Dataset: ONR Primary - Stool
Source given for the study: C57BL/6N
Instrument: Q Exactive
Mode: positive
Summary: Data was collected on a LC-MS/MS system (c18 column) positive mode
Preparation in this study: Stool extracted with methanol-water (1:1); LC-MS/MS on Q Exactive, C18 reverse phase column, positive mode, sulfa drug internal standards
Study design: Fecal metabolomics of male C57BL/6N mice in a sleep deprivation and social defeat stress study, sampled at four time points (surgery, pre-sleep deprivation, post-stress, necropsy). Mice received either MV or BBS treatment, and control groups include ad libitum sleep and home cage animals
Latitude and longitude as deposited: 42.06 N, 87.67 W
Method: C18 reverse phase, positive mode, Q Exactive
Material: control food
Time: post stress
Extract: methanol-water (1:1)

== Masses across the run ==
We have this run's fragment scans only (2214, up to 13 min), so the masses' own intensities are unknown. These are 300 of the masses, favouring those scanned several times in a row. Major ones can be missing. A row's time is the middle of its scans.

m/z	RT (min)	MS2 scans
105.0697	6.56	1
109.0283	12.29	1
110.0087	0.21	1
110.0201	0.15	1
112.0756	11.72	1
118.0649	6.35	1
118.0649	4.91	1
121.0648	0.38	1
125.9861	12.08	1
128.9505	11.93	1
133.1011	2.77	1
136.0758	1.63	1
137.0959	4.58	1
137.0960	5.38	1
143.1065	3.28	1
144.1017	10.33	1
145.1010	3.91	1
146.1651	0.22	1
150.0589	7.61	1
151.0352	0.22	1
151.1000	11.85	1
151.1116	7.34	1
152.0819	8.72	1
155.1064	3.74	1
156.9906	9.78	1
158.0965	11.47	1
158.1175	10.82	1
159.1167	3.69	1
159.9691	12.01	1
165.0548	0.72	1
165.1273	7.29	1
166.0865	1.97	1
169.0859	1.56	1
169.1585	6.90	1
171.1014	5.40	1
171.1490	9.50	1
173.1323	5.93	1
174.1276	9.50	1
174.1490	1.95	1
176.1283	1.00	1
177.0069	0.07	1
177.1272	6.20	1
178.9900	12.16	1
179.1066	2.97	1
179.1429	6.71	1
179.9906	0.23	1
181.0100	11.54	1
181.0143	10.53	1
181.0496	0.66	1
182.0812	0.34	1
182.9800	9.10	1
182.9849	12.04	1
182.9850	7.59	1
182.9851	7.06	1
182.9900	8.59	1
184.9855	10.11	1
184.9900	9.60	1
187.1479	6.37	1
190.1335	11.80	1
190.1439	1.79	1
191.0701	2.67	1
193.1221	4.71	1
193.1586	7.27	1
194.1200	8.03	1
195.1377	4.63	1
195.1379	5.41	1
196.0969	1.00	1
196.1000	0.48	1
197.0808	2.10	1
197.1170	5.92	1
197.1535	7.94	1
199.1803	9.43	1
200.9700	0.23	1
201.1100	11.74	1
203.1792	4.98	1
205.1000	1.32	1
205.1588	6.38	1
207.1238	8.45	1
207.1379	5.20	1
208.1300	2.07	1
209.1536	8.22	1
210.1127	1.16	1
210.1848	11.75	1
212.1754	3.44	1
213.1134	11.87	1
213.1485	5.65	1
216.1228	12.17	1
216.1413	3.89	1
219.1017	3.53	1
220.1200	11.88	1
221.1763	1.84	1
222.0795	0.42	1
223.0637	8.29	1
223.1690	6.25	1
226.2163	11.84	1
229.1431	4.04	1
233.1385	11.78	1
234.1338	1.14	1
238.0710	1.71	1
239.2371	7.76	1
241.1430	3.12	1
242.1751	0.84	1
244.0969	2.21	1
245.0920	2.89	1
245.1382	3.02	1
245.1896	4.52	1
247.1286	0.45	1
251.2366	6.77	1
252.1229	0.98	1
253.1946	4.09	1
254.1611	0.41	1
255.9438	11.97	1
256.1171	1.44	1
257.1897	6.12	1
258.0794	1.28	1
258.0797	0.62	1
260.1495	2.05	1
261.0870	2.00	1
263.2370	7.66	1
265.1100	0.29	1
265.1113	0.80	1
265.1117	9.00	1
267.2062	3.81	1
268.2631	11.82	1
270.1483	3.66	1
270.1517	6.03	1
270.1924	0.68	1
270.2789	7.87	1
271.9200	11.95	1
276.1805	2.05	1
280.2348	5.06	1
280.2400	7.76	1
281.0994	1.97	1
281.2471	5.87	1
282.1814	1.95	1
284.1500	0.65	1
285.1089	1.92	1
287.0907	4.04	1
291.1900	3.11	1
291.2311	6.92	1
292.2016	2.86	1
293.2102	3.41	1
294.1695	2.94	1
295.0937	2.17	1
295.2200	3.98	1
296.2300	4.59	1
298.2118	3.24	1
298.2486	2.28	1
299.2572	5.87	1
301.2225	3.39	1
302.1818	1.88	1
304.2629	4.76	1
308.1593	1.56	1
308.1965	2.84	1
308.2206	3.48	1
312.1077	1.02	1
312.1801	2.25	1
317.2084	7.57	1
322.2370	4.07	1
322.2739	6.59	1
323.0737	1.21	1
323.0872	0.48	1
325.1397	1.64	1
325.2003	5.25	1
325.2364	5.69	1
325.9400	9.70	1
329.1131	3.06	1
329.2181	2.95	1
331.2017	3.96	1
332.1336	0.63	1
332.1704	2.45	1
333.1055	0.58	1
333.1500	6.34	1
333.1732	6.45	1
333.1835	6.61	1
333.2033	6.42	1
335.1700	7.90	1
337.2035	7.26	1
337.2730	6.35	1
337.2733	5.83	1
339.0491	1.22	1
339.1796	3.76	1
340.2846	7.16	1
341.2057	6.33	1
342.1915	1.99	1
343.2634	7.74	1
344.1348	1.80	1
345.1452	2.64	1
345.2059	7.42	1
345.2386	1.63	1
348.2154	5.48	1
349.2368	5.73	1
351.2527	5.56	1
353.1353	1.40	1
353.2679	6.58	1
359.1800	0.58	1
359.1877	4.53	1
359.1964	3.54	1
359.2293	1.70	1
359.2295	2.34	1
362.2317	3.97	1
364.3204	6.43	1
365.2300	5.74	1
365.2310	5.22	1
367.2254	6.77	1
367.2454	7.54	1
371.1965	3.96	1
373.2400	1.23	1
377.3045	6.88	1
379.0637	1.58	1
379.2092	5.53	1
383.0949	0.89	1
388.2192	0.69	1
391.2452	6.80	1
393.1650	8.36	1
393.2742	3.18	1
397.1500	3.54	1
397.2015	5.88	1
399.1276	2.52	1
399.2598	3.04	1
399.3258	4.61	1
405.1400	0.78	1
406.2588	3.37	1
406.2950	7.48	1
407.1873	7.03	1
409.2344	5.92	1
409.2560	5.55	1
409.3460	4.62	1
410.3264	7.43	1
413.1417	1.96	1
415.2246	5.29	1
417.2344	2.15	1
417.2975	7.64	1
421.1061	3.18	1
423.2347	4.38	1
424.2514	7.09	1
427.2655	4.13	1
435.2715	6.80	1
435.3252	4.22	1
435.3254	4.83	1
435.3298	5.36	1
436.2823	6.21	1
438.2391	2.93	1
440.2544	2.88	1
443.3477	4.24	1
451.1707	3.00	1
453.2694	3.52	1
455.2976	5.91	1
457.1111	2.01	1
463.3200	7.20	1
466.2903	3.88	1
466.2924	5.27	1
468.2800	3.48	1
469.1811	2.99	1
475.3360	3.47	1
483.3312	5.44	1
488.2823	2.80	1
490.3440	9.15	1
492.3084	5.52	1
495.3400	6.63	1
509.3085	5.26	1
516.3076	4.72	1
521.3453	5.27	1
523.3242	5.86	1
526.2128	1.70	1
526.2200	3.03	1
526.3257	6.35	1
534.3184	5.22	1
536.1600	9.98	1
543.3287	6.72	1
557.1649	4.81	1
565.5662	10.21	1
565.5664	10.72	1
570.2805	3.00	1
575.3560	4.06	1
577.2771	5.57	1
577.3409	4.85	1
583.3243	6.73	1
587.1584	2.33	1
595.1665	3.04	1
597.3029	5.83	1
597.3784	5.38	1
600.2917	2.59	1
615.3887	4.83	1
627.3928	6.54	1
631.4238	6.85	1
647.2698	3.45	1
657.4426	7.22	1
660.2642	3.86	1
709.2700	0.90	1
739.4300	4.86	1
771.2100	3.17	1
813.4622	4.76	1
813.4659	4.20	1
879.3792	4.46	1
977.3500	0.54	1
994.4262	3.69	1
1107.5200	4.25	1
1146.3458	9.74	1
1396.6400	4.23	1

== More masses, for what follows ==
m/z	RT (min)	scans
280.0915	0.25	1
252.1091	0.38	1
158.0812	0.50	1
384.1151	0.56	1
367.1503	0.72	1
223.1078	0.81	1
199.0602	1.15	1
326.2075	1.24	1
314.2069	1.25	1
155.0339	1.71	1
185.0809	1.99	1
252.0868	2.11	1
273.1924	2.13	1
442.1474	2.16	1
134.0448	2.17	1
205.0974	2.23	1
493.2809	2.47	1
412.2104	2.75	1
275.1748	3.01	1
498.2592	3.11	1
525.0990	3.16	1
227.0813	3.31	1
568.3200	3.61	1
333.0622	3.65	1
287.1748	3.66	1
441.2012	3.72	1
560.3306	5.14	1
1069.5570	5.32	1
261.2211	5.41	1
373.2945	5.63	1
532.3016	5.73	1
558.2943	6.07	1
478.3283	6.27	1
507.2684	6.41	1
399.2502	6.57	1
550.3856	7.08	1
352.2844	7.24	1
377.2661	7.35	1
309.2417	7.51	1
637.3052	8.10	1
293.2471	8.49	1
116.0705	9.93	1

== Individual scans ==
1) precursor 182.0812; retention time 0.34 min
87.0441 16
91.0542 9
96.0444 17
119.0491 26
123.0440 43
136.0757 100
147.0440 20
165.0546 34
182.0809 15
Tyrosine, C9H11NO3, [M+H]+, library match (level 2). SMILES NC(Cc1ccc(O)cc1)C(=O)O.
Assigned peaks: 91.0542 = C7H7+; 119.0491 = C8H7O+; 123.0440 = C7H7O2+; 136.0757 = C8H10NO+; 147.0440 = C9H7O2+; 165.0546 = C9H9O3+; 182.0809 = C9H12NO3+ (precursor)

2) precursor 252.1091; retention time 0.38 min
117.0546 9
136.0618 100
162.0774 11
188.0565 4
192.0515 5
[M+H]+ of Deoxyadenosine (C10H13N5O3); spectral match. Nc1ncnc2c1ncn2C1CC(O)C(CO)O1.
Assigned peaks: 117.0546 = C5H9O3+ from *C1CC(O)C(CO)O1; 136.0618 = C5H6N5+ protonated adenine

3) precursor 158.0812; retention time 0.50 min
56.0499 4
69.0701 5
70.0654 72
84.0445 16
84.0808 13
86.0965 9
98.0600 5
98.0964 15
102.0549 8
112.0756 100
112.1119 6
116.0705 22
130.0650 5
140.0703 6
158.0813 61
[M+H]+ of C7H11NO3, probably N-acetylproline, CC(=O)N1CCCC1C(=O)O.
Assigned peaks: 56.0499 = C3H6N+; 69.0701 = C5H9+; 70.0654 = C4H8N+ pyrrolinium (proline/pyrrolidine immonium); 84.0445 = C4H6NO+; 84.0808 = C5H10N+; 86.0965 = C5H12N+; 98.0600 = C5H8NO+; 102.0549 = C4H8NO2+; 112.0756 = C6H10NO+; 116.0705 = C5H10NO2+; 140.0703 = C7H10NO2+; 158.0813 = C7H12NO3+ (precursor)
Candidates for C7H11NO3 [M+H]+, with the chance of each: N-acetylproline, CC(=O)N1CCCC1C(=O)O: 79%; none of these: 21%

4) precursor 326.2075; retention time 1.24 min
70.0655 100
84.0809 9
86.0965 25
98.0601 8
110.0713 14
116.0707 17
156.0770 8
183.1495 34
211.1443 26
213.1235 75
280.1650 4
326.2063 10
[M+H]+ of C16H27N3O4; a weak lead is Ile-Pro-Pro, CCC(C)C(N)C(=O)N1CCCC1C(=O)N1CCCC1C(=O)O or something close to it.
Assigned peaks: 70.0655 = C4H8N+; 84.0809 = C5H10N+; 86.0965 = C5H12N+; 98.0601 = C5H8NO+; 110.0713 = C5H8N3+; 116.0707 = C5H10NO2+; 156.0770 = C6H10N3O2+; 183.1495 = C10H19N2O+; 211.1443 = C11H19N2O2+; 213.1235 = C10H17N2O3+; 280.1650 = C14H22N3O3+; 326.2063 = C16H28N3O4+ (precursor)

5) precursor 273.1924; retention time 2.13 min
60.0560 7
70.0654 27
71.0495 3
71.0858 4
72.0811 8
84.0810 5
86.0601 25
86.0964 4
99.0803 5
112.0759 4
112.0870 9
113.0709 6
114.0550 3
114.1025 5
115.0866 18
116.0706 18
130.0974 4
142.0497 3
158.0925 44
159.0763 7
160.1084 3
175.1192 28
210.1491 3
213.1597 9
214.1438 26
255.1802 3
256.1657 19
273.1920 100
C12H24N4O3, [M+H]+: Arg-C6:0 or an isomer (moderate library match). C(CCC)CC(=O)NC(CCCN=C(N)N)C(=O)O.
Assigned peaks: 70.0654 = C4H8N+; 71.0495 = C4H7O+; 71.0858 = C5H11+; 72.0811 = C4H10N+; 86.0601 = C4H8NO+; 99.0803 = C6H11O+; 112.0870 = C5H10N3+; 113.0709 = C5H9N2O+; 114.0550 = C5H8NO2+; 114.1025 = C5H12N3+; 115.0866 = C5H11N2O+; 116.0706 = C5H10NO2+; 130.0974 = C5H12N3O+; 158.0925 = C6H12N3O2+; 159.0763 = C6H11N2O3+; 175.1192 = C6H15N4O2+; 213.1597 = C11H21N2O2+; 214.1438 = C11H20NO3+; 256.1657 = C12H22N3O3+; 273.1920 = C12H25N4O3+ (precursor)

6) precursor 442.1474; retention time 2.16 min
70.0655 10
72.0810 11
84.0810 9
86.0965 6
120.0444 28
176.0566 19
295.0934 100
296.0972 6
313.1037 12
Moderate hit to folic acid, Nc1nc(=O)c2nc(CNc3ccc(C(=O)NC(CCC(=O)O)C(=O)O)cc3)cnc2[nH]1; C19H19N7O6 as [M+H]+. The formula is firmer than the structure.
Assigned peaks: 120.0444 = C7H6NO+; 176.0566 = C7H6N5O+; 313.1037 = C14H13N6O3+

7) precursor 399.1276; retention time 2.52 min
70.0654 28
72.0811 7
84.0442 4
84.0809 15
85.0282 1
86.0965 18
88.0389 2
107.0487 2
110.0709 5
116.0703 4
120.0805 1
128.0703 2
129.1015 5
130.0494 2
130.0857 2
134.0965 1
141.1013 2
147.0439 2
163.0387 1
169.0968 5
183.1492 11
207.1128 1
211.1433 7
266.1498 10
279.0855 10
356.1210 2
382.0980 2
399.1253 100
[M+Na]+ of C17H20N4O6, probably Riboflavin, Cc1cc2nc3c(=O)[nH]c(=O)nc-3n(CC(O)C(O)C(O)CO)c2cc1C.
Assigned peaks: 70.0654 = C4H8N+; 72.0811 = C4H10N+; 84.0442 = C4H6NO+; 84.0809 = C5H10N+; 85.0282 = C4H5O2+; 86.0965 = C5H12N+; 88.0389 = C3H6NO2+; 107.0487 = C7H7O+; 110.0709 = C5H8N3+; 116.0703 = C5H10NO2+; 120.0805 = C8H10N+; 128.0703 = C6H10NO2+; 129.1015 = C6H13N2O+; 130.0494 = C5H8NO3+; 130.0857 = C6H12NO2+; 134.0965 = C9H12N+; 141.1013 = C7H13N2O+; 147.0439 = C9H7O2+; 163.0387 = C9H7O3+; 169.0968 = C8H13N2O2+; 207.1128 = C11H15N2O2+; 356.1210 = C16H19N3NaO5+; 399.1253 = C17H20N4NaO6+ (precursor)
Candidates for C17H20N4O6 [M+Na]+, with the chance of each: Riboflavin, Cc1cc2nc3c(=O)[nH]c(=O)nc-3n(CC(O)C(O)C(O)CO)c2cc1C: 74%; none of these: 26%

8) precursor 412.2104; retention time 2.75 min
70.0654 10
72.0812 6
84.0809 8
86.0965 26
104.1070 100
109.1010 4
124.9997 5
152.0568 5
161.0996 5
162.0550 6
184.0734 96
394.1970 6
Tentatively the lipid LPC 9:1;O (C17H34NO8P, [M+H]+).
Assigned peaks: 70.0654 = C4H8N+; 72.0812 = C4H10N+; 84.0809 = C5H10N+; 86.0965 = C5H12N+; 104.1070 = C5H14NO+; 109.1010 = C8H13+; 124.9997 = C2H6O4P+; 162.0550 = C9H8NO2+; 184.0734 = C5H15NO4P+; 394.1970 = C17H33NO7P+

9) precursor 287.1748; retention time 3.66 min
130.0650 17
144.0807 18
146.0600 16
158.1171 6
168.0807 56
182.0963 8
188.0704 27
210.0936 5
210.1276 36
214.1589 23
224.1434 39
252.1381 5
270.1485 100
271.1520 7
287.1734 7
[M+H]+ of C17H22N2O2, probably CCCCCC1NC(C(=O)O)Cc2c1[nH]c1ccccc21.
Assigned peaks: 130.0650 = C9H8N+ indolylmethyl (quinolinium); 144.0807 = C10H10N+; 146.0600 = C9H8NO+; 158.1171 = C8H16NO2+; 168.0807 = C12H10N+; 182.0963 = C13H12N+; 188.0704 = C11H10NO2+; 210.1276 = C15H16N+; 214.1589 = C15H20N+; 224.1434 = C16H18N+; 252.1381 = C17H18NO+; 270.1485 = C17H20NO2+; 287.1734 = C17H23N2O2+ (precursor)
Candidates for C17H22N2O2 [M+H]+, with the chance of each: CCCCCC1NC(C(=O)O)Cc2c1[nH]c1ccccc21: 71%; none of these: 29%

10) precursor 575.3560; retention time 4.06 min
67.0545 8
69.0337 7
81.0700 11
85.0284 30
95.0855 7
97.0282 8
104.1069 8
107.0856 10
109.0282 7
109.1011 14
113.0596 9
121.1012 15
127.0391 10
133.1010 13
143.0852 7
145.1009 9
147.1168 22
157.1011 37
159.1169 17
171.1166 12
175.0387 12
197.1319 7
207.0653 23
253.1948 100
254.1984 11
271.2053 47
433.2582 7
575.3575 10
[M+H]+ of C33H50O8; a weak lead is C=C1CCC2(OC1)OC1CC3C4CC=C5CC(OC6OC(CO)C(O)C(O)C6O)CCC5(C)C4CCC3(C)C1C2C or something close to it.
Assigned peaks: 67.0545 = C5H7+; 69.0337 = C4H5O+; 81.0700 = C6H9+; 85.0284 = C4H5O2+; 95.0855 = C7H11+; 97.0282 = C5H5O2+; 107.0856 = C8H11+; 109.0282 = C6H5O2+; 109.1011 = C8H13+; 113.0596 = C6H9O2+; 121.1012 = C9H13+; 127.0391 = C6H7O3+; 133.1010 = C10H13+; 143.0852 = C11H11+; 145.1009 = C11H13+; 147.1168 = C11H15+; 157.1011 = C12H13+; 159.1169 = C12H15+; 171.1166 = C13H15+; 175.0387 = C10H7O3+; 197.1319 = C15H17+; 207.0653 = C11H11O4+; 253.1948 = C19H25+; 271.2053 = C19H27O+; 433.2582 = C25H37O6+; 575.3575 = C33H51O8+ (precursor)
Candidates for C33H50O8 [M+H]+, with the chance of each: C=C1CCC2(OC1)OC1CC3C4CC=C5CC(OC6OC(CO)C(O)C(O)C6O)CCC5(C)C4CCC3(C)C1C2C: 19%; none of these: 81%

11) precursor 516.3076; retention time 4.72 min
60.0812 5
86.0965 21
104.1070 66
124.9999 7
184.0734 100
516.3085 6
Fragments are those of a lysophosphatidylcholine. Mass fits LPC 18:4, C26H46NO7P, as [M+H]+.
Assigned peaks: 60.0812 = C3H10N+; 86.0965 = C5H12N+; 104.1070 = C5H14NO+; 124.9999 = C2H6O4P+; 184.0734 = C5H15NO4P+; 516.3085 = C26H47NO7P+ (precursor)

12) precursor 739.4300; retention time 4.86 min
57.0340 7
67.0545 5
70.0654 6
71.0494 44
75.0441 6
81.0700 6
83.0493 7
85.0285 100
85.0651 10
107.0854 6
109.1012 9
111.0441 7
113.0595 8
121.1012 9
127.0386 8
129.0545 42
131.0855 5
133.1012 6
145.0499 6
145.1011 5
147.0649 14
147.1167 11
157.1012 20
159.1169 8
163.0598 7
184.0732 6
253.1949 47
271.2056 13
[M+H]+ of C39H62O13; a weak lead is CC1OC(OC2C(OC3CCC4(C)C(=CCC5C4CCC4(C)C5CC5OC6(CCC(CO)CO6)C(C)C54)C3)OC(CO)C(O)C2O)C(O)C(O)C1O or something close to it. Class: Steroids and steroid derivatives.
Assigned peaks: 57.0340 = C3H5O+; 67.0545 = C5H7+; 71.0494 = C4H7O+; 75.0441 = C3H7O2+; 81.0700 = C6H9+; 83.0493 = C5H7O+; 85.0285 = C4H5O2+; 85.0651 = C5H9O+; 107.0854 = C8H11+; 109.1012 = C8H13+; 111.0441 = C6H7O2+; 113.0595 = C6H9O2+; 121.1012 = C9H13+; 127.0386 = C6H7O3+; 129.0545 = C6H9O3+; 131.0855 = C10H11+; 133.1012 = C10H13+; 145.0499 = C6H9O4+; 145.1011 = C11H13+; 147.0649 = C6H11O4+; 147.1167 = C11H15+; 157.1012 = C12H13+; 159.1169 = C12H15+; 163.0598 = C6H11O5+; 253.1949 = C19H25+; 271.2056 = C19H27O+

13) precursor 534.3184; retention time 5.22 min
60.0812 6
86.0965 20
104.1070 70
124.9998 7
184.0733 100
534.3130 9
Likely the lipid PC 18:2 (C26H48NO8P, [M+H]+).
Assigned peaks: 60.0812 = C3H10N+; 86.0965 = C5H12N+; 104.1070 = C5H14NO+; 124.9998 = C2H6O4P+; 184.0733 = C5H15NO4P+; 534.3130 = C26H49NO8P+ (precursor)

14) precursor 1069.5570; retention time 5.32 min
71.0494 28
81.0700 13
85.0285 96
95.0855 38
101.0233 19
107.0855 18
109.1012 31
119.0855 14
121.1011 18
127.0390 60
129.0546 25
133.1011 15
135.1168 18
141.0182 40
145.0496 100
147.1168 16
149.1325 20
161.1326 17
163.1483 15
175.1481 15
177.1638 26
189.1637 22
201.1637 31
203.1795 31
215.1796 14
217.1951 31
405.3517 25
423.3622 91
Likely Soyasaponin bg, CC1=C(O)C(=O)CC(OC2CC(C)(C)CC3C4=CCC5C6(C)CCC(OC7OC(C(=O)O)C(O)C(O)C7OC7OC(CO)C(O)C(O)C7OC7OC(C)C(O)C(O)C7O)C(C)(CO)C6CCC5(C)C4(C)CCC23C)O1 or a close isomer (C54H84O21, [M+H]+).
Assigned peaks: 71.0494 = C4H7O+; 81.0700 = C6H9+; 85.0285 = C4H5O2+; 95.0855 = C7H11+; 101.0233 = C4H5O3+; 107.0855 = C8H11+; 109.1012 = C8H13+; 119.0855 = C9H11+; 121.1011 = C9H13+; 127.0390 = C6H7O3+; 129.0546 = C6H9O3+; 133.1011 = C10H13+; 135.1168 = C10H15+; 141.0182 = C6H5O4+; 145.0496 = C6H9O4+; 147.1168 = C11H15+; 149.1325 = C11H17+; 161.1326 = C12H17+; 163.1483 = C12H19+; 175.1481 = C13H19+; 177.1638 = C13H21+; 189.1637 = C14H21+; 201.1637 = C15H21+; 203.1795 = C15H23+; 215.1796 = C16H23+; 217.1951 = C16H25+; 405.3517 = C30H45+; 423.3622 = C30H47O+
Candidates, with the chance of each: Soyasaponin bg, CC1=C(O)C(=O)CC(OC2CC(C)(C)CC3C4=CCC5C6(C)CCC(OC7OC(C(=O)O)C(O)C(O)C7OC7OC(CO)C(O)C(O)C7OC7OC(C)C(O)C(O)C7O)C(C)(CO)C6CCC5(C)C4(C)CCC23C)O1 as [M+H]+: 21%; Primulic acid, CC1OC(OC2C(OC3CCC4(C)C(CCC5(C)C4CC=C4C6CC(C)(C)CCC6(CO)C(O)CC45C)C3(C)C)OC(C(=O)O)C(OC3OC(COC4OC(CO)C(O)C(O)C4O)C(O)C(O)C3O)C2O)C(O)C(O)C1O as [M+H-2H2O]+: 3%; none of these: 76%

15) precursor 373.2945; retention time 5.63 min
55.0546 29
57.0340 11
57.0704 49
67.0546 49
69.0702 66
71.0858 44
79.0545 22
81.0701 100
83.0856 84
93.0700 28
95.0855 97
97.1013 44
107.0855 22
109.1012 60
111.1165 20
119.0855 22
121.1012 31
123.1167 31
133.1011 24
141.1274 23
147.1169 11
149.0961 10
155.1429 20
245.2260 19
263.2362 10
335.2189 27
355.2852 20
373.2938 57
Tentatively the lipid MG 18:1;O (C21H40O5, [M+H]+).
Assigned peaks: 55.0546 = C4H7+; 57.0340 = C3H5O+; 57.0704 = C4H9+; 67.0546 = C5H7+; 69.0702 = C5H9+; 71.0858 = C5H11+; 79.0545 = C6H7+; 81.0701 = C6H9+; 83.0856 = C6H11+; 93.0700 = C7H9+; 95.0855 = C7H11+; 97.1013 = C7H13+; 107.0855 = C8H11+; 109.1012 = C8H13+; 111.1165 = C8H15+; 119.0855 = C9H11+; 121.1012 = C9H13+; 123.1167 = C9H15+; 133.1011 = C10H13+; 141.1274 = C9H17O+; 147.1169 = C11H15+; 149.0961 = C10H13O+; 155.1429 = C10H19O+; 245.2260 = C18H29+; 263.2362 = C18H31O+; 355.2852 = C21H39O4+; 373.2938 = C21H41O5+ (precursor)

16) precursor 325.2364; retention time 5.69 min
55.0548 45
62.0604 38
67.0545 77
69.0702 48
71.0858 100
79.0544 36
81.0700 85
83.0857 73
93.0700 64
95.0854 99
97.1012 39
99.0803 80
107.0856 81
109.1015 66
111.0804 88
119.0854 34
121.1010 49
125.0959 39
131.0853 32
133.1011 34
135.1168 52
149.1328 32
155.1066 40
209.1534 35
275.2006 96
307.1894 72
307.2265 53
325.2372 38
Tentatively the lipid FA 18:3;O2 methyl ester (C19H32O4, [M+H]+).
Assigned peaks: 55.0548 = C4H7+; 67.0545 = C5H7+; 69.0702 = C5H9+; 71.0858 = C5H11+; 79.0544 = C6H7+; 81.0700 = C6H9+; 83.0857 = C6H11+; 93.0700 = C7H9+; 95.0854 = C7H11+; 97.1012 = C7H13+; 99.0803 = C6H11O+; 107.0856 = C8H11+; 109.1015 = C8H13+; 111.0804 = C7H11O+; 119.0854 = C9H11+; 121.1010 = C9H13+; 125.0959 = C8H13O+; 131.0853 = C10H11+; 133.1011 = C10H13+; 135.1168 = C10H15+; 149.1328 = C11H17+; 155.1066 = C9H15O2+; 209.1534 = C13H21O2+; 275.2006 = C18H27O2+; 307.2265 = C19H31O3+; 325.2372 = C19H33O4+ (precursor)

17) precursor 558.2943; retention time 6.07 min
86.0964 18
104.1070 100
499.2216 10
Tentatively the lipid LPC 18:2 (C26H50NO7P, [M+K]+).
Assigned peaks: 86.0964 = C5H12N+; 104.1070 = C5H14NO+; 499.2216 = C23H41KO7P+

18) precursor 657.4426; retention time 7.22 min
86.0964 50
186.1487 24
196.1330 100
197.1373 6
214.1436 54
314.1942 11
C33H57N3O9, seen as [M+NH4]+. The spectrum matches Enniatin B, CC(C)C1OC(=O)C(C(C)C)N(C)C(=O)C(C(C)C)OC(=O)C(C(C)C)N(C)C(=O)C(C(C)C)OC(=O)C(C(C)C)N(C)C1=O (MSI level 2).
Assigned peaks: 86.0964 = C5H12N+; 186.1487 = C10H20NO2+; 196.1330 = C11H18NO2+; 214.1436 = C11H20NO3+; 314.1942 = C14H26N4O4+•

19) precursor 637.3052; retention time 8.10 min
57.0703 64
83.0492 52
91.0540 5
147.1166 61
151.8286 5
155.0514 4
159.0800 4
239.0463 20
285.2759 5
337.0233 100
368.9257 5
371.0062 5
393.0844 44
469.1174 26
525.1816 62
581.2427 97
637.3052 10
[M+H]+ of C33H50O8P2; best candidate, uncertain: CC(C)(C)c1ccc(OP2(=O)OCC3(CO2)COP(=O)(Oc2ccc(C(C)(C)C)cc2C(C)(C)C)OC3)c(C(C)(C)C)c1. Class: Organic phosphoric acids and derivatives.
Assigned peaks: 57.0703 = C4H9+; 83.0492 = C5H7O+; 91.0540 = C7H7+; 147.1166 = C11H15+; 159.0800 = C11H11O+; 239.0463 = C11H12O4P+; 337.0233 = C11H15O8P2+; 371.0062 = C14H13O8P2+; 393.0844 = C15H23O8P2+; 469.1174 = C21H27O8P2+; 525.1816 = C25H35O8P2+; 581.2427 = C29H43O8P2+; 637.3052 = C33H51O8P2+ (precursor)
Candidates for C33H50O8P2 [M+H]+, with the chance of each: CC(C)(C)c1ccc(OP2(=O)OCC3(CO2)COP(=O)(Oc2ccc(C(C)(C)C)cc2C(C)(C)C)OC3)c(C(C)(C)C)c1: 65%; none of these: 35%

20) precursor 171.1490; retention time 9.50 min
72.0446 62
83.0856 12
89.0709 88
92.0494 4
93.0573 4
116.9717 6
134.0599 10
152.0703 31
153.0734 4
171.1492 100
[M+H]+ of C9H18N2O; best candidate, uncertain: 3-Cyclohexyl-1,1-dimethylurea, CN(C)C(=O)NC1CCCCC1.
Assigned peaks: 72.0446 = C3H6NO+; 83.0856 = C6H11+; 89.0709 = C3H9N2O+; 92.0494 = C6H6N+; 171.1492 = C9H19N2O+ (precursor)
Candidates for C9H18N2O [M+H]+, with the chance of each: 3-Cyclohexyl-1,1-dimethylurea, CN(C)C(=O)NC1CCCCC1: 67%; none of these: 33%

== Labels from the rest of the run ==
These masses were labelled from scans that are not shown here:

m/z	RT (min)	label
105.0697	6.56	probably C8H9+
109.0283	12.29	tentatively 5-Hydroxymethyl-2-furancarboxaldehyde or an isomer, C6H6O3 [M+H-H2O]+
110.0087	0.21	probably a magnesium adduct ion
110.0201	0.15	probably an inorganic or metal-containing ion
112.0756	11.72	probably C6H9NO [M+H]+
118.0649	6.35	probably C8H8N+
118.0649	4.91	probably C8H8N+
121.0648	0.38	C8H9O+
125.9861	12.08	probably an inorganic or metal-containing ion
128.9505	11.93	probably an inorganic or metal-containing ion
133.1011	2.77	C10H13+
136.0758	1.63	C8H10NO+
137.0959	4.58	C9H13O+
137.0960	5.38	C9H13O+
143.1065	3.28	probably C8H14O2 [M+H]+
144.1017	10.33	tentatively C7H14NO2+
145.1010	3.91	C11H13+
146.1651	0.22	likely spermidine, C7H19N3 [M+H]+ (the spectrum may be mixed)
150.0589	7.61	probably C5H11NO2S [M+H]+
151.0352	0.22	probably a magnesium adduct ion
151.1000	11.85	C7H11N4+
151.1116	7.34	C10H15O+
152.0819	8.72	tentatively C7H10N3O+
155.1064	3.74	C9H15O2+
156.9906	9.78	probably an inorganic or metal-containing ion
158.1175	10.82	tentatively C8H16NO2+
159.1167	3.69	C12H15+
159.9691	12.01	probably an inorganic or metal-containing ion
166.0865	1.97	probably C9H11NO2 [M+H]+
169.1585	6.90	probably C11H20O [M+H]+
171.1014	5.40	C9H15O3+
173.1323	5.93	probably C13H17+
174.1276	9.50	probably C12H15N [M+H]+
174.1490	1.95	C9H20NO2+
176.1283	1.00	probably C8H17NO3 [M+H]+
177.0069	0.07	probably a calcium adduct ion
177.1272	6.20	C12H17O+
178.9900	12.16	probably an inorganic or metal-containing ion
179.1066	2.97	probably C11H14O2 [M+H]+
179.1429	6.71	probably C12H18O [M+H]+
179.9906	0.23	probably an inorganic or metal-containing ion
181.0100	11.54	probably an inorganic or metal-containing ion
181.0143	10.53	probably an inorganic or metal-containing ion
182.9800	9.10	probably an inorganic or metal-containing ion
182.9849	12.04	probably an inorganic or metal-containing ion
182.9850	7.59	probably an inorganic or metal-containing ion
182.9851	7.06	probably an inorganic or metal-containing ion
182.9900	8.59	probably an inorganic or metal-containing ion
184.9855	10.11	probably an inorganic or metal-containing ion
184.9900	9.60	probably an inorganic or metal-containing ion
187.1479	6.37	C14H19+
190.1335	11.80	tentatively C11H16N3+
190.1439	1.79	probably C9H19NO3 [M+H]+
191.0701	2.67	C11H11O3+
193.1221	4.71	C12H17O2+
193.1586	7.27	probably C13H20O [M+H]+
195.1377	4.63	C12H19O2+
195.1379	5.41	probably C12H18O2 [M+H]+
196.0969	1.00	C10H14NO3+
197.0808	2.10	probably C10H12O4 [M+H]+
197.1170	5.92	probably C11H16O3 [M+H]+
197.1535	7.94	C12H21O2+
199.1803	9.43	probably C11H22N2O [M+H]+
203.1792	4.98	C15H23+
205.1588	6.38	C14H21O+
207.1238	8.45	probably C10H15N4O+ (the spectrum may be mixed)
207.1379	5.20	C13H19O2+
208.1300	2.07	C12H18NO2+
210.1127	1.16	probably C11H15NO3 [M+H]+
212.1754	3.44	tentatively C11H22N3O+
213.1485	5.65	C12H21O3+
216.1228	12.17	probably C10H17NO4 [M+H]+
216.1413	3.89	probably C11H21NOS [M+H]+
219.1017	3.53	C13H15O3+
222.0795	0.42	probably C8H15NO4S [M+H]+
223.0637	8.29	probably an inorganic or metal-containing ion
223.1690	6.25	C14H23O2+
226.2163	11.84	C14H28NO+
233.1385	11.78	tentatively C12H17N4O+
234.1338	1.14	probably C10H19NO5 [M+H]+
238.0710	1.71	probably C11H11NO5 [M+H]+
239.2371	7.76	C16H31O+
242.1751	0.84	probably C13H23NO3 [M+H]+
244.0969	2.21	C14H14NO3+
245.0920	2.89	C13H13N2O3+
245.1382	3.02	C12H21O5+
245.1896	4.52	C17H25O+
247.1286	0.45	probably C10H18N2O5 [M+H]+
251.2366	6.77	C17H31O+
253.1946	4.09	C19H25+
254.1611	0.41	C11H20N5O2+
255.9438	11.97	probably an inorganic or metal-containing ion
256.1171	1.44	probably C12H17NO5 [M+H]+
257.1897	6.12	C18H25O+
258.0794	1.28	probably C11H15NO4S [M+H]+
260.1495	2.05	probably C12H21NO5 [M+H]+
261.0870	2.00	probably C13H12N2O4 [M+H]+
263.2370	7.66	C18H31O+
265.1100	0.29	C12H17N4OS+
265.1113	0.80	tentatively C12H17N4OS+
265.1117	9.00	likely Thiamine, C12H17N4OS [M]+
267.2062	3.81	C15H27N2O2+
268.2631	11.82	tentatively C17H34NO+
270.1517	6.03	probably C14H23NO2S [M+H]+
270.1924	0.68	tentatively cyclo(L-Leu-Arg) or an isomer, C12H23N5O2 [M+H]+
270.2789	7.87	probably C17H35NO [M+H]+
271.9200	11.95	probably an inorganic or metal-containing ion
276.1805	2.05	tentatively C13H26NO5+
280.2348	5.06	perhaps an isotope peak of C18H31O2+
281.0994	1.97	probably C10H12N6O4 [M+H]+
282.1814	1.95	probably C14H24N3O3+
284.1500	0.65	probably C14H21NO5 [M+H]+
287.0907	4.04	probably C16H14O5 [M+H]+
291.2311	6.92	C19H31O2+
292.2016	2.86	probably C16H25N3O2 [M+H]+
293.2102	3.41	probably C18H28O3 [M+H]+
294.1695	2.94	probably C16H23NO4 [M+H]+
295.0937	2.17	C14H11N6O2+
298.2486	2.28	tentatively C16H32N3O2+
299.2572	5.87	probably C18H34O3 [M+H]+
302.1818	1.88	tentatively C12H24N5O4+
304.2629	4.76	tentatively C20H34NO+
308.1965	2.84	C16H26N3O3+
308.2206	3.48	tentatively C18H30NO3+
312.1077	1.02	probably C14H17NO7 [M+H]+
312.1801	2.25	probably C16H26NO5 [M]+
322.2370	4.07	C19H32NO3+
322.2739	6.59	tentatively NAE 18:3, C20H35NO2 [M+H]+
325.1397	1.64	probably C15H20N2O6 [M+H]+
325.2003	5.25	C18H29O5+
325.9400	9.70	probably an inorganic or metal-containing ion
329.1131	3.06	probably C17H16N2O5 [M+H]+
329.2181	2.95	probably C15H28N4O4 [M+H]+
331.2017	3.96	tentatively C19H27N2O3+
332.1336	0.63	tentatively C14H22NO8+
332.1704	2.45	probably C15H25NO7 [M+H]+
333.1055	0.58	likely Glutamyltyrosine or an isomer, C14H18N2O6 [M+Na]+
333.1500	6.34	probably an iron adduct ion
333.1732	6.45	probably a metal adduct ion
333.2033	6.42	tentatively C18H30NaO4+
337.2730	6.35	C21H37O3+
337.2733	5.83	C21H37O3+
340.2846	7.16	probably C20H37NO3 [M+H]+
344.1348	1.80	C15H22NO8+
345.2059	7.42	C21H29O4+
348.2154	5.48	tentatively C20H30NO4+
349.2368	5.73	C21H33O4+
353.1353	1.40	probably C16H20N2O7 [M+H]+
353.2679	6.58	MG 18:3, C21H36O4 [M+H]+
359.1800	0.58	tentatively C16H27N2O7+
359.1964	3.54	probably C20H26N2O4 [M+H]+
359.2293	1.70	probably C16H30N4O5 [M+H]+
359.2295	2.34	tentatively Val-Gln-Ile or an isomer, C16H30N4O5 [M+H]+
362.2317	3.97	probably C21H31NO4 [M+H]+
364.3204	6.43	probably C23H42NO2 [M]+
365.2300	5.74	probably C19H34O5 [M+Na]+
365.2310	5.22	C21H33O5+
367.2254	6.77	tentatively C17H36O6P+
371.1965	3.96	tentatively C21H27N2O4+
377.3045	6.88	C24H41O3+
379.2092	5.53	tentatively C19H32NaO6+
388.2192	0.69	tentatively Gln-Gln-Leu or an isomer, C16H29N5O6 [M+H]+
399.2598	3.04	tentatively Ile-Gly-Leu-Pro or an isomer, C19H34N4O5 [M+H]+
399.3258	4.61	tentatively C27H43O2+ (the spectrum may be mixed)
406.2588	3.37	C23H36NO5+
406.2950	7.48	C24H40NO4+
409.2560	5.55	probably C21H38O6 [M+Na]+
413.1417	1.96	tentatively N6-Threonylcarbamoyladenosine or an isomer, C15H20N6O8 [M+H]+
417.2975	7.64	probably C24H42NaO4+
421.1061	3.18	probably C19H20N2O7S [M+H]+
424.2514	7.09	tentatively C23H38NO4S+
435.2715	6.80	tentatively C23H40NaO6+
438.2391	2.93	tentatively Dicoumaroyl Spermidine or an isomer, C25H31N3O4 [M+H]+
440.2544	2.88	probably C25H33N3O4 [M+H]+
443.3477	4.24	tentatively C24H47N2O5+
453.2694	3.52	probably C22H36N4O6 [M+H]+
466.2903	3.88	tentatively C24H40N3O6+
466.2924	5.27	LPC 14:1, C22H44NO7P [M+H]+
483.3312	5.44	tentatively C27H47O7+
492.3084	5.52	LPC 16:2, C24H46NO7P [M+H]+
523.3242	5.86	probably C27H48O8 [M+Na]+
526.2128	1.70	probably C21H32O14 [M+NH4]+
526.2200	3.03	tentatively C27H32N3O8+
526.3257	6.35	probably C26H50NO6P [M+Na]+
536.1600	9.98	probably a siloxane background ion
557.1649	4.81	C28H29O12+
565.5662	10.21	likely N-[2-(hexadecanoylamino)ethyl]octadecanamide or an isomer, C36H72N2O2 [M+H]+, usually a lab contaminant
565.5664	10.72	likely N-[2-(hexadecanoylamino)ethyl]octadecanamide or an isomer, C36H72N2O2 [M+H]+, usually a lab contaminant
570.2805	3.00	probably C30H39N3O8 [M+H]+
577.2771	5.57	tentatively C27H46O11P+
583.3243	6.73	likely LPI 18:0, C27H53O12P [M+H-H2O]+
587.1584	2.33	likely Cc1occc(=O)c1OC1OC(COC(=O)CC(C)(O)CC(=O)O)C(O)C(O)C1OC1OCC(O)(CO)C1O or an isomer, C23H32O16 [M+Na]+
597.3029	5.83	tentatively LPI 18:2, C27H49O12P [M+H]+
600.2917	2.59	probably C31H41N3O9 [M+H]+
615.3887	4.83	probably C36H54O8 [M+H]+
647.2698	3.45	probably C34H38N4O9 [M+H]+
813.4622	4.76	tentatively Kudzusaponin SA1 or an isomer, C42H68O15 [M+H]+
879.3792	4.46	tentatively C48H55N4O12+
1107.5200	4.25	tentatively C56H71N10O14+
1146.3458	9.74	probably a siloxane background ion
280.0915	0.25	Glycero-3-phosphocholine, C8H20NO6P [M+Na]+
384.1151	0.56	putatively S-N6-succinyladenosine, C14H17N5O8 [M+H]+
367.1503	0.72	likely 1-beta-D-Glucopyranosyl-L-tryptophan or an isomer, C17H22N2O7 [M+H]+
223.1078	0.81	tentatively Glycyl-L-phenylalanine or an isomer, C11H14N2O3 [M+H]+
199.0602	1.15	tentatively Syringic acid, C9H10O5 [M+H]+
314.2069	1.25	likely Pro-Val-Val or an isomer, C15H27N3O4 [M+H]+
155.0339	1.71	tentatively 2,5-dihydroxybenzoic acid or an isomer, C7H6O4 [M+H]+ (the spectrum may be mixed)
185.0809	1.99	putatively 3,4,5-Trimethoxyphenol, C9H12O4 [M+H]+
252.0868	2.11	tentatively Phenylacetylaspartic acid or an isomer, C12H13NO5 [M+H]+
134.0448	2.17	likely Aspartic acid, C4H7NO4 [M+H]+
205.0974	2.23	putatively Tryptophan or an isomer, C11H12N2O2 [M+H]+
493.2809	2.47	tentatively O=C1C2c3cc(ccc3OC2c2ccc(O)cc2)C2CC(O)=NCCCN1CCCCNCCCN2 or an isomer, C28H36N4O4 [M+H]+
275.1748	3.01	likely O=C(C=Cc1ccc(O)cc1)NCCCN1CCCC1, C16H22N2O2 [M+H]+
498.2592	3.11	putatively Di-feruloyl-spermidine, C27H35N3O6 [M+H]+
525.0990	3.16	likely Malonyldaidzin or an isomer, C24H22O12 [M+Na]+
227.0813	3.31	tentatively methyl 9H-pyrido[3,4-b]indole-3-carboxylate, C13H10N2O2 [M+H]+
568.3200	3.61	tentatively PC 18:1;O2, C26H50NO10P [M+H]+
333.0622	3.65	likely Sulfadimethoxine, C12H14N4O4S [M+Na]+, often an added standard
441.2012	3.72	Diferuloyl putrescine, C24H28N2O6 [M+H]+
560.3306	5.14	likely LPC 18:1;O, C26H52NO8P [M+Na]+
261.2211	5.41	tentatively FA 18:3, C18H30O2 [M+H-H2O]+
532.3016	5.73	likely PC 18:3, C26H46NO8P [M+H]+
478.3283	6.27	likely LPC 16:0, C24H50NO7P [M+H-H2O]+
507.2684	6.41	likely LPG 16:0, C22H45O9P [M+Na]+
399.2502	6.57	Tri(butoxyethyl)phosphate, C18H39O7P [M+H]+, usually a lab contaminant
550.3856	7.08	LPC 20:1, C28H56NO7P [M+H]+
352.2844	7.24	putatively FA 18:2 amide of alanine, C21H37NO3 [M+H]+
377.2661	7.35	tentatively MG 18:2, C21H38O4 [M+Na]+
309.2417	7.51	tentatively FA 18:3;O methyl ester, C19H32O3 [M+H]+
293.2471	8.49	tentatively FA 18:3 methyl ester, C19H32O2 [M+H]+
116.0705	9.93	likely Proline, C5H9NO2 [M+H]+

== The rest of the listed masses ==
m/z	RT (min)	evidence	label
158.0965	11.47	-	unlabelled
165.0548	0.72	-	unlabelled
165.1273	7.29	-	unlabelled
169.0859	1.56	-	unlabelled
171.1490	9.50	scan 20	tentatively 3-Cyclohexyl-1,1-dimethylurea, C9H18N2O [M+H]+
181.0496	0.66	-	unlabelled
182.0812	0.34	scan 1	putatively Tyrosine, C9H11NO3 [M+H]+
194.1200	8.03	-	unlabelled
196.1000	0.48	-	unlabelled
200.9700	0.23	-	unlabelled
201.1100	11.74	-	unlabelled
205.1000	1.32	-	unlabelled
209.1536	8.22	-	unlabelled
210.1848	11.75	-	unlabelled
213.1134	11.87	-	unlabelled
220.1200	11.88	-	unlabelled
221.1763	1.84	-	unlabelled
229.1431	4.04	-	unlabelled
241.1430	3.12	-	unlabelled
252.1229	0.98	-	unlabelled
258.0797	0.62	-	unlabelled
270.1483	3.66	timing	probably [M+H-NH3]+ of the molecule that gives 287.1748 (likely CCCCCC1NC(C(=O)O)Cc2c1[nH]c1ccccc21)
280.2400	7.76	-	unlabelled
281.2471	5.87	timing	probably [M+H-H2O]+ of the molecule that gives 299.2572 (C18H34O3)
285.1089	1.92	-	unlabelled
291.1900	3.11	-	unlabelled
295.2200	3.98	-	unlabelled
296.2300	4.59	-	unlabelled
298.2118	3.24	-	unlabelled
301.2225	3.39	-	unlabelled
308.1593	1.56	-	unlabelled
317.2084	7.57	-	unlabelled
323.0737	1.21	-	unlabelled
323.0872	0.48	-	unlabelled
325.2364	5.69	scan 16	tentatively FA 18:3;O2 methyl ester, C19H32O4 [M+H]+
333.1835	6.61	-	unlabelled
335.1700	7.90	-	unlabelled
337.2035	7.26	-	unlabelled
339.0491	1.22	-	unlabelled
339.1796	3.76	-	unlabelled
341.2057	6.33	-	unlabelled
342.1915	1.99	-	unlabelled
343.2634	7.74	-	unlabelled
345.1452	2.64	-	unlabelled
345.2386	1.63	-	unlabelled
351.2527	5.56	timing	probably [M+H-2H2O]+ of the molecule that gives 409.2560 (C21H38O6)
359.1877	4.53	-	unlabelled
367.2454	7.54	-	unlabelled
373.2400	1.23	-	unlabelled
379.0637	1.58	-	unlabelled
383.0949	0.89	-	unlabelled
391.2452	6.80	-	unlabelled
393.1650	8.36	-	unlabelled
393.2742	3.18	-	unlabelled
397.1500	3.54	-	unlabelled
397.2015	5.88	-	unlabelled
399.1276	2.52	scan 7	likely Riboflavin, C17H20N4O6 [M+Na]+
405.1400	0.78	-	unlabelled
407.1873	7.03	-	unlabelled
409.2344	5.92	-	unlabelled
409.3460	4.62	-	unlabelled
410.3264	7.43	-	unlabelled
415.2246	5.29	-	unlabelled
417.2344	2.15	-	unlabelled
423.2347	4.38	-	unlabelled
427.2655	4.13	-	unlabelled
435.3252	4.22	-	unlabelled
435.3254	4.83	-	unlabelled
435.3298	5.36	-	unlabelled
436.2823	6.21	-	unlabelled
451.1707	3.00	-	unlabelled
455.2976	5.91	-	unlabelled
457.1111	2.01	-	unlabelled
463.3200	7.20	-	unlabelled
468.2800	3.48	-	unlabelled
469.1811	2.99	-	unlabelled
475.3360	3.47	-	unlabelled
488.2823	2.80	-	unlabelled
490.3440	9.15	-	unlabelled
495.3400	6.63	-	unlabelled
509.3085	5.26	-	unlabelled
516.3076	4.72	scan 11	LPC 18:4, C26H46NO7P [M+H]+
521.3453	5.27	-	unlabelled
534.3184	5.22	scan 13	likely PC 18:2, C26H48NO8P [M+H]+
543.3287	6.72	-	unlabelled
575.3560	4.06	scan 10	tentatively C=C1CCC2(OC1)OC1CC3C4CC=C5CC(OC6OC(CO)C(O)C(O)C6O)CCC5(C)C4CCC3(C)C1C2C or an isomer, C33H50O8 [M+H]+
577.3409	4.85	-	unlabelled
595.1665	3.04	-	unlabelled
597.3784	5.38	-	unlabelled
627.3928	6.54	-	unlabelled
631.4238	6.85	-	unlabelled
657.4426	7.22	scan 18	putatively Enniatin B, C33H57N3O9 [M+NH4]+
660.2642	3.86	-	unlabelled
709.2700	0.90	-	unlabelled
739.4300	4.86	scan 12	tentatively CC1OC(OC2C(OC3CCC4(C)C(=CCC5C4CCC4(C)C5CC5OC6(CCC(CO)CO6)C(C)C54)C3)OC(CO)C(O)C2O)C(O)C(O)C1O or an isomer, C39H62O13 [M+H]+
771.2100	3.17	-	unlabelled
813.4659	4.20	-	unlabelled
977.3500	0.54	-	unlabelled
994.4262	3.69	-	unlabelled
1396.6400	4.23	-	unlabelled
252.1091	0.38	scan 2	putatively Deoxyadenosine, C10H13N5O3 [M+H]+
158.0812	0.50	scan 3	likely N-acetylproline, C7H11NO3 [M+H]+
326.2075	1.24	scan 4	tentatively Ile-Pro-Pro or an isomer, C16H27N3O4 [M+H]+
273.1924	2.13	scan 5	tentatively Arg-C6:0 or an isomer, C12H24N4O3 [M+H]+
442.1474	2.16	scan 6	tentatively folic acid or an isomer, C19H19N7O6 [M+H]+
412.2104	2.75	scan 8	tentatively LPC 9:1;O, C17H34NO8P [M+H]+
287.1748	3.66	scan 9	likely CCCCCC1NC(C(=O)O)Cc2c1[nH]c1ccccc21, C17H22N2O2 [M+H]+
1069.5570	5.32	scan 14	likely Soyasaponin bg or an isomer, C54H84O21 [M+H]+
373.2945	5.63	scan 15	tentatively MG 18:1;O, C21H40O5 [M+H]+
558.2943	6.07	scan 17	tentatively LPC 18:2, C26H50NO7P [M+K]+
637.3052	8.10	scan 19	tentatively CC(C)(C)c1ccc(OP2(=O)OCC3(CO2)COP(=O)(Oc2ccc(C(C)(C)C)cc2C(C)(C)C)OC3)c(C(C)(C)C)c1, C33H50O8P2 [M+H]+, usually a lab contaminant

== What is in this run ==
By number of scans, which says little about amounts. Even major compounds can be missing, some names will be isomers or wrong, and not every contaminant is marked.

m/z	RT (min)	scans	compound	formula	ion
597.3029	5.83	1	tentatively LPI 18:2	C27H49O12P	[M+H]+
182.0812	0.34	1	putatively Tyrosine	C9H11NO3	[M+H]+
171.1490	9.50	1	tentatively 3-Cyclohexyl-1,1-dimethylurea	C9H18N2O	[M+H]+
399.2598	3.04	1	tentatively Ile-Gly-Leu-Pro or an isomer	C19H34N4O5	[M+H]+
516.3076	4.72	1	LPC 18:4	C26H46NO7P	[M+H]+
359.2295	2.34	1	tentatively Val-Gln-Ile or an isomer	C16H30N4O5	[M+H]+
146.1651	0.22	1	likely spermidine (the spectrum may be mixed)	C7H19N3	[M+H]+
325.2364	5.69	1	tentatively FA 18:3;O2 methyl ester	C19H32O4	[M+H]+
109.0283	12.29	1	tentatively 5-Hydroxymethyl-2-furancarboxaldehyde or an isomer	C6H6O3	[M+H-H2O]+
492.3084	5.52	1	LPC 16:2	C24H46NO7P	[M+H]+
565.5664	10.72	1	likely N-[2-(hexadecanoylamino)ethyl]octadecanamide or an isomer, usually a lab contaminant	C36H72N2O2	[M+H]+
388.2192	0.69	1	tentatively Gln-Gln-Leu or an isomer	C16H29N5O6	[M+H]+
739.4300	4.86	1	tentatively CC1OC(OC2C(OC3CCC4(C)C(=CCC5C4CCC4(C)C5CC5OC6(CCC(CO)CO6)C(C)C54)C3)OC(CO)C(O)C2O)C(O)C(O)C1O or an isomer	C39H62O13	[M+H]+
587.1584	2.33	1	likely Cc1occc(=O)c1OC1OC(COC(=O)CC(C)(O)CC(=O)O)C(O)C(O)C1OC1OCC(O)(CO)C1O or an isomer	C23H32O16	[M+Na]+
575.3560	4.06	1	tentatively C=C1CCC2(OC1)OC1CC3C4CC=C5CC(OC6OC(CO)C(O)C(O)C6O)CCC5(C)C4CCC3(C)C1C2C or an isomer	C33H50O8	[M+H]+
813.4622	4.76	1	tentatively Kudzusaponin SA1 or an isomer	C42H68O15	[M+H]+
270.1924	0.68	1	tentatively cyclo(L-Leu-Arg) or an isomer	C12H23N5O2	[M+H]+
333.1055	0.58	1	likely Glutamyltyrosine or an isomer	C14H18N2O6	[M+Na]+
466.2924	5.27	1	LPC 14:1	C22H44NO7P	[M+H]+
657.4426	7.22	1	putatively Enniatin B	C33H57N3O9	[M+NH4]+
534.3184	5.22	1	likely PC 18:2	C26H48NO8P	[M+H]+
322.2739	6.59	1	tentatively NAE 18:3	C20H35NO2	[M+H]+
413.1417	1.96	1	tentatively N6-Threonylcarbamoyladenosine or an isomer	C15H20N6O8	[M+H]+
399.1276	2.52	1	likely Riboflavin	C17H20N4O6	[M+Na]+
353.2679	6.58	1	MG 18:3	C21H36O4	[M+H]+
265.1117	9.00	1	likely Thiamine	C12H17N4OS	[M]+
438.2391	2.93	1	tentatively Dicoumaroyl Spermidine or an isomer	C25H31N3O4	[M+H]+
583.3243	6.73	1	likely LPI 18:0	C27H53O12P	[M+H-H2O]+
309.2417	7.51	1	tentatively FA 18:3;O methyl ester	C19H32O3	[M+H]+
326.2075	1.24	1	tentatively Ile-Pro-Pro or an isomer	C16H27N3O4	[M+H]+
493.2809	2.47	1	tentatively O=C1C2c3cc(ccc3OC2c2ccc(O)cc2)C2CC(O)=NCCCN1CCCCNCCCN2 or an isomer	C28H36N4O4	[M+H]+
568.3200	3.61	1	tentatively PC 18:1;O2	C26H50NO10P	[M+H]+
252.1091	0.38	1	putatively Deoxyadenosine	C10H13N5O3	[M+H]+
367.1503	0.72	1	likely 1-beta-D-Glucopyranosyl-L-tryptophan or an isomer	C17H22N2O7	[M+H]+
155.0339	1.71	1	tentatively 2,5-dihydroxybenzoic acid or an isomer (the spectrum may be mixed)	C7H6O4	[M+H]+
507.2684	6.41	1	likely LPG 16:0	C22H45O9P	[M+Na]+
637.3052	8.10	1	tentatively CC(C)(C)c1ccc(OP2(=O)OCC3(CO2)COP(=O)(Oc2ccc(C(C)(C)C)cc2C(C)(C)C)OC3)c(C(C)(C)C)c1, usually a lab contaminant	C33H50O8P2	[M+H]+
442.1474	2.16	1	tentatively folic acid or an isomer	C19H19N7O6	[M+H]+
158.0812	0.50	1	likely N-acetylproline	C7H11NO3	[M+H]+
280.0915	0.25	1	Glycero-3-phosphocholine	C8H20NO6P	[M+Na]+
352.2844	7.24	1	putatively FA 18:2 amide of alanine	C21H37NO3	[M+H]+
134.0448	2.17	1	likely Aspartic acid	C4H7NO4	[M+H]+
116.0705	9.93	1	likely Proline	C5H9NO2	[M+H]+
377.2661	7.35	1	tentatively MG 18:2	C21H38O4	[M+Na]+
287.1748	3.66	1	likely CCCCCC1NC(C(=O)O)Cc2c1[nH]c1ccccc21	C17H22N2O2	[M+H]+
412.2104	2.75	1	tentatively LPC 9:1;O	C17H34NO8P	[M+H]+
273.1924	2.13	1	tentatively Arg-C6:0 or an isomer	C12H24N4O3	[M+H]+
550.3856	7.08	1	LPC 20:1	C28H56NO7P	[M+H]+
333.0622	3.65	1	likely Sulfadimethoxine, often an added standard	C12H14N4O4S	[M+Na]+
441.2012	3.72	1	Diferuloyl putrescine	C24H28N2O6	[M+H]+
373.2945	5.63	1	tentatively MG 18:1;O	C21H40O5	[M+H]+
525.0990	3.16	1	likely Malonyldaidzin or an isomer	C24H22O12	[M+Na]+
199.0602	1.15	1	tentatively Syringic acid	C9H10O5	[M+H]+
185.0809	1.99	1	putatively 3,4,5-Trimethoxyphenol	C9H12O4	[M+H]+
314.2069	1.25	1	likely Pro-Val-Val or an isomer	C15H27N3O4	[M+H]+
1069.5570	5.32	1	likely Soyasaponin bg or an isomer	C54H84O21	[M+H]+
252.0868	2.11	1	tentatively Phenylacetylaspartic acid or an isomer	C12H13NO5	[M+H]+
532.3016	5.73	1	likely PC 18:3	C26H46NO8P	[M+H]+
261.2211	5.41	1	tentatively FA 18:3	C18H30O2	[M+H-H2O]+
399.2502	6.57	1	Tri(butoxyethyl)phosphate, usually a lab contaminant	C18H39O7P	[M+H]+
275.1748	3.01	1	likely O=C(C=Cc1ccc(O)cc1)NCCCN1CCCC1	C16H22N2O2	[M+H]+
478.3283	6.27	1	likely LPC 16:0	C24H50NO7P	[M+H-H2O]+
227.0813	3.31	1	tentatively methyl 9H-pyrido[3,4-b]indole-3-carboxylate	C13H10N2O2	[M+H]+
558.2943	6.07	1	tentatively LPC 18:2	C26H50NO7P	[M+K]+
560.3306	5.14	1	likely LPC 18:1;O	C26H52NO8P	[M+Na]+
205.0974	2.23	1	putatively Tryptophan or an isomer	C11H12N2O2	[M+H]+
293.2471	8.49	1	tentatively FA 18:3 methyl ester	C19H32O2	[M+H]+
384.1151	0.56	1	putatively S-N6-succinyladenosine	C14H17N5O8	[M+H]+
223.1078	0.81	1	tentatively Glycyl-L-phenylalanine or an isomer	C11H14N2O3	[M+H]+
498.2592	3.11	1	putatively Di-feruloyl-spermidine	C27H35N3O6	[M+H]+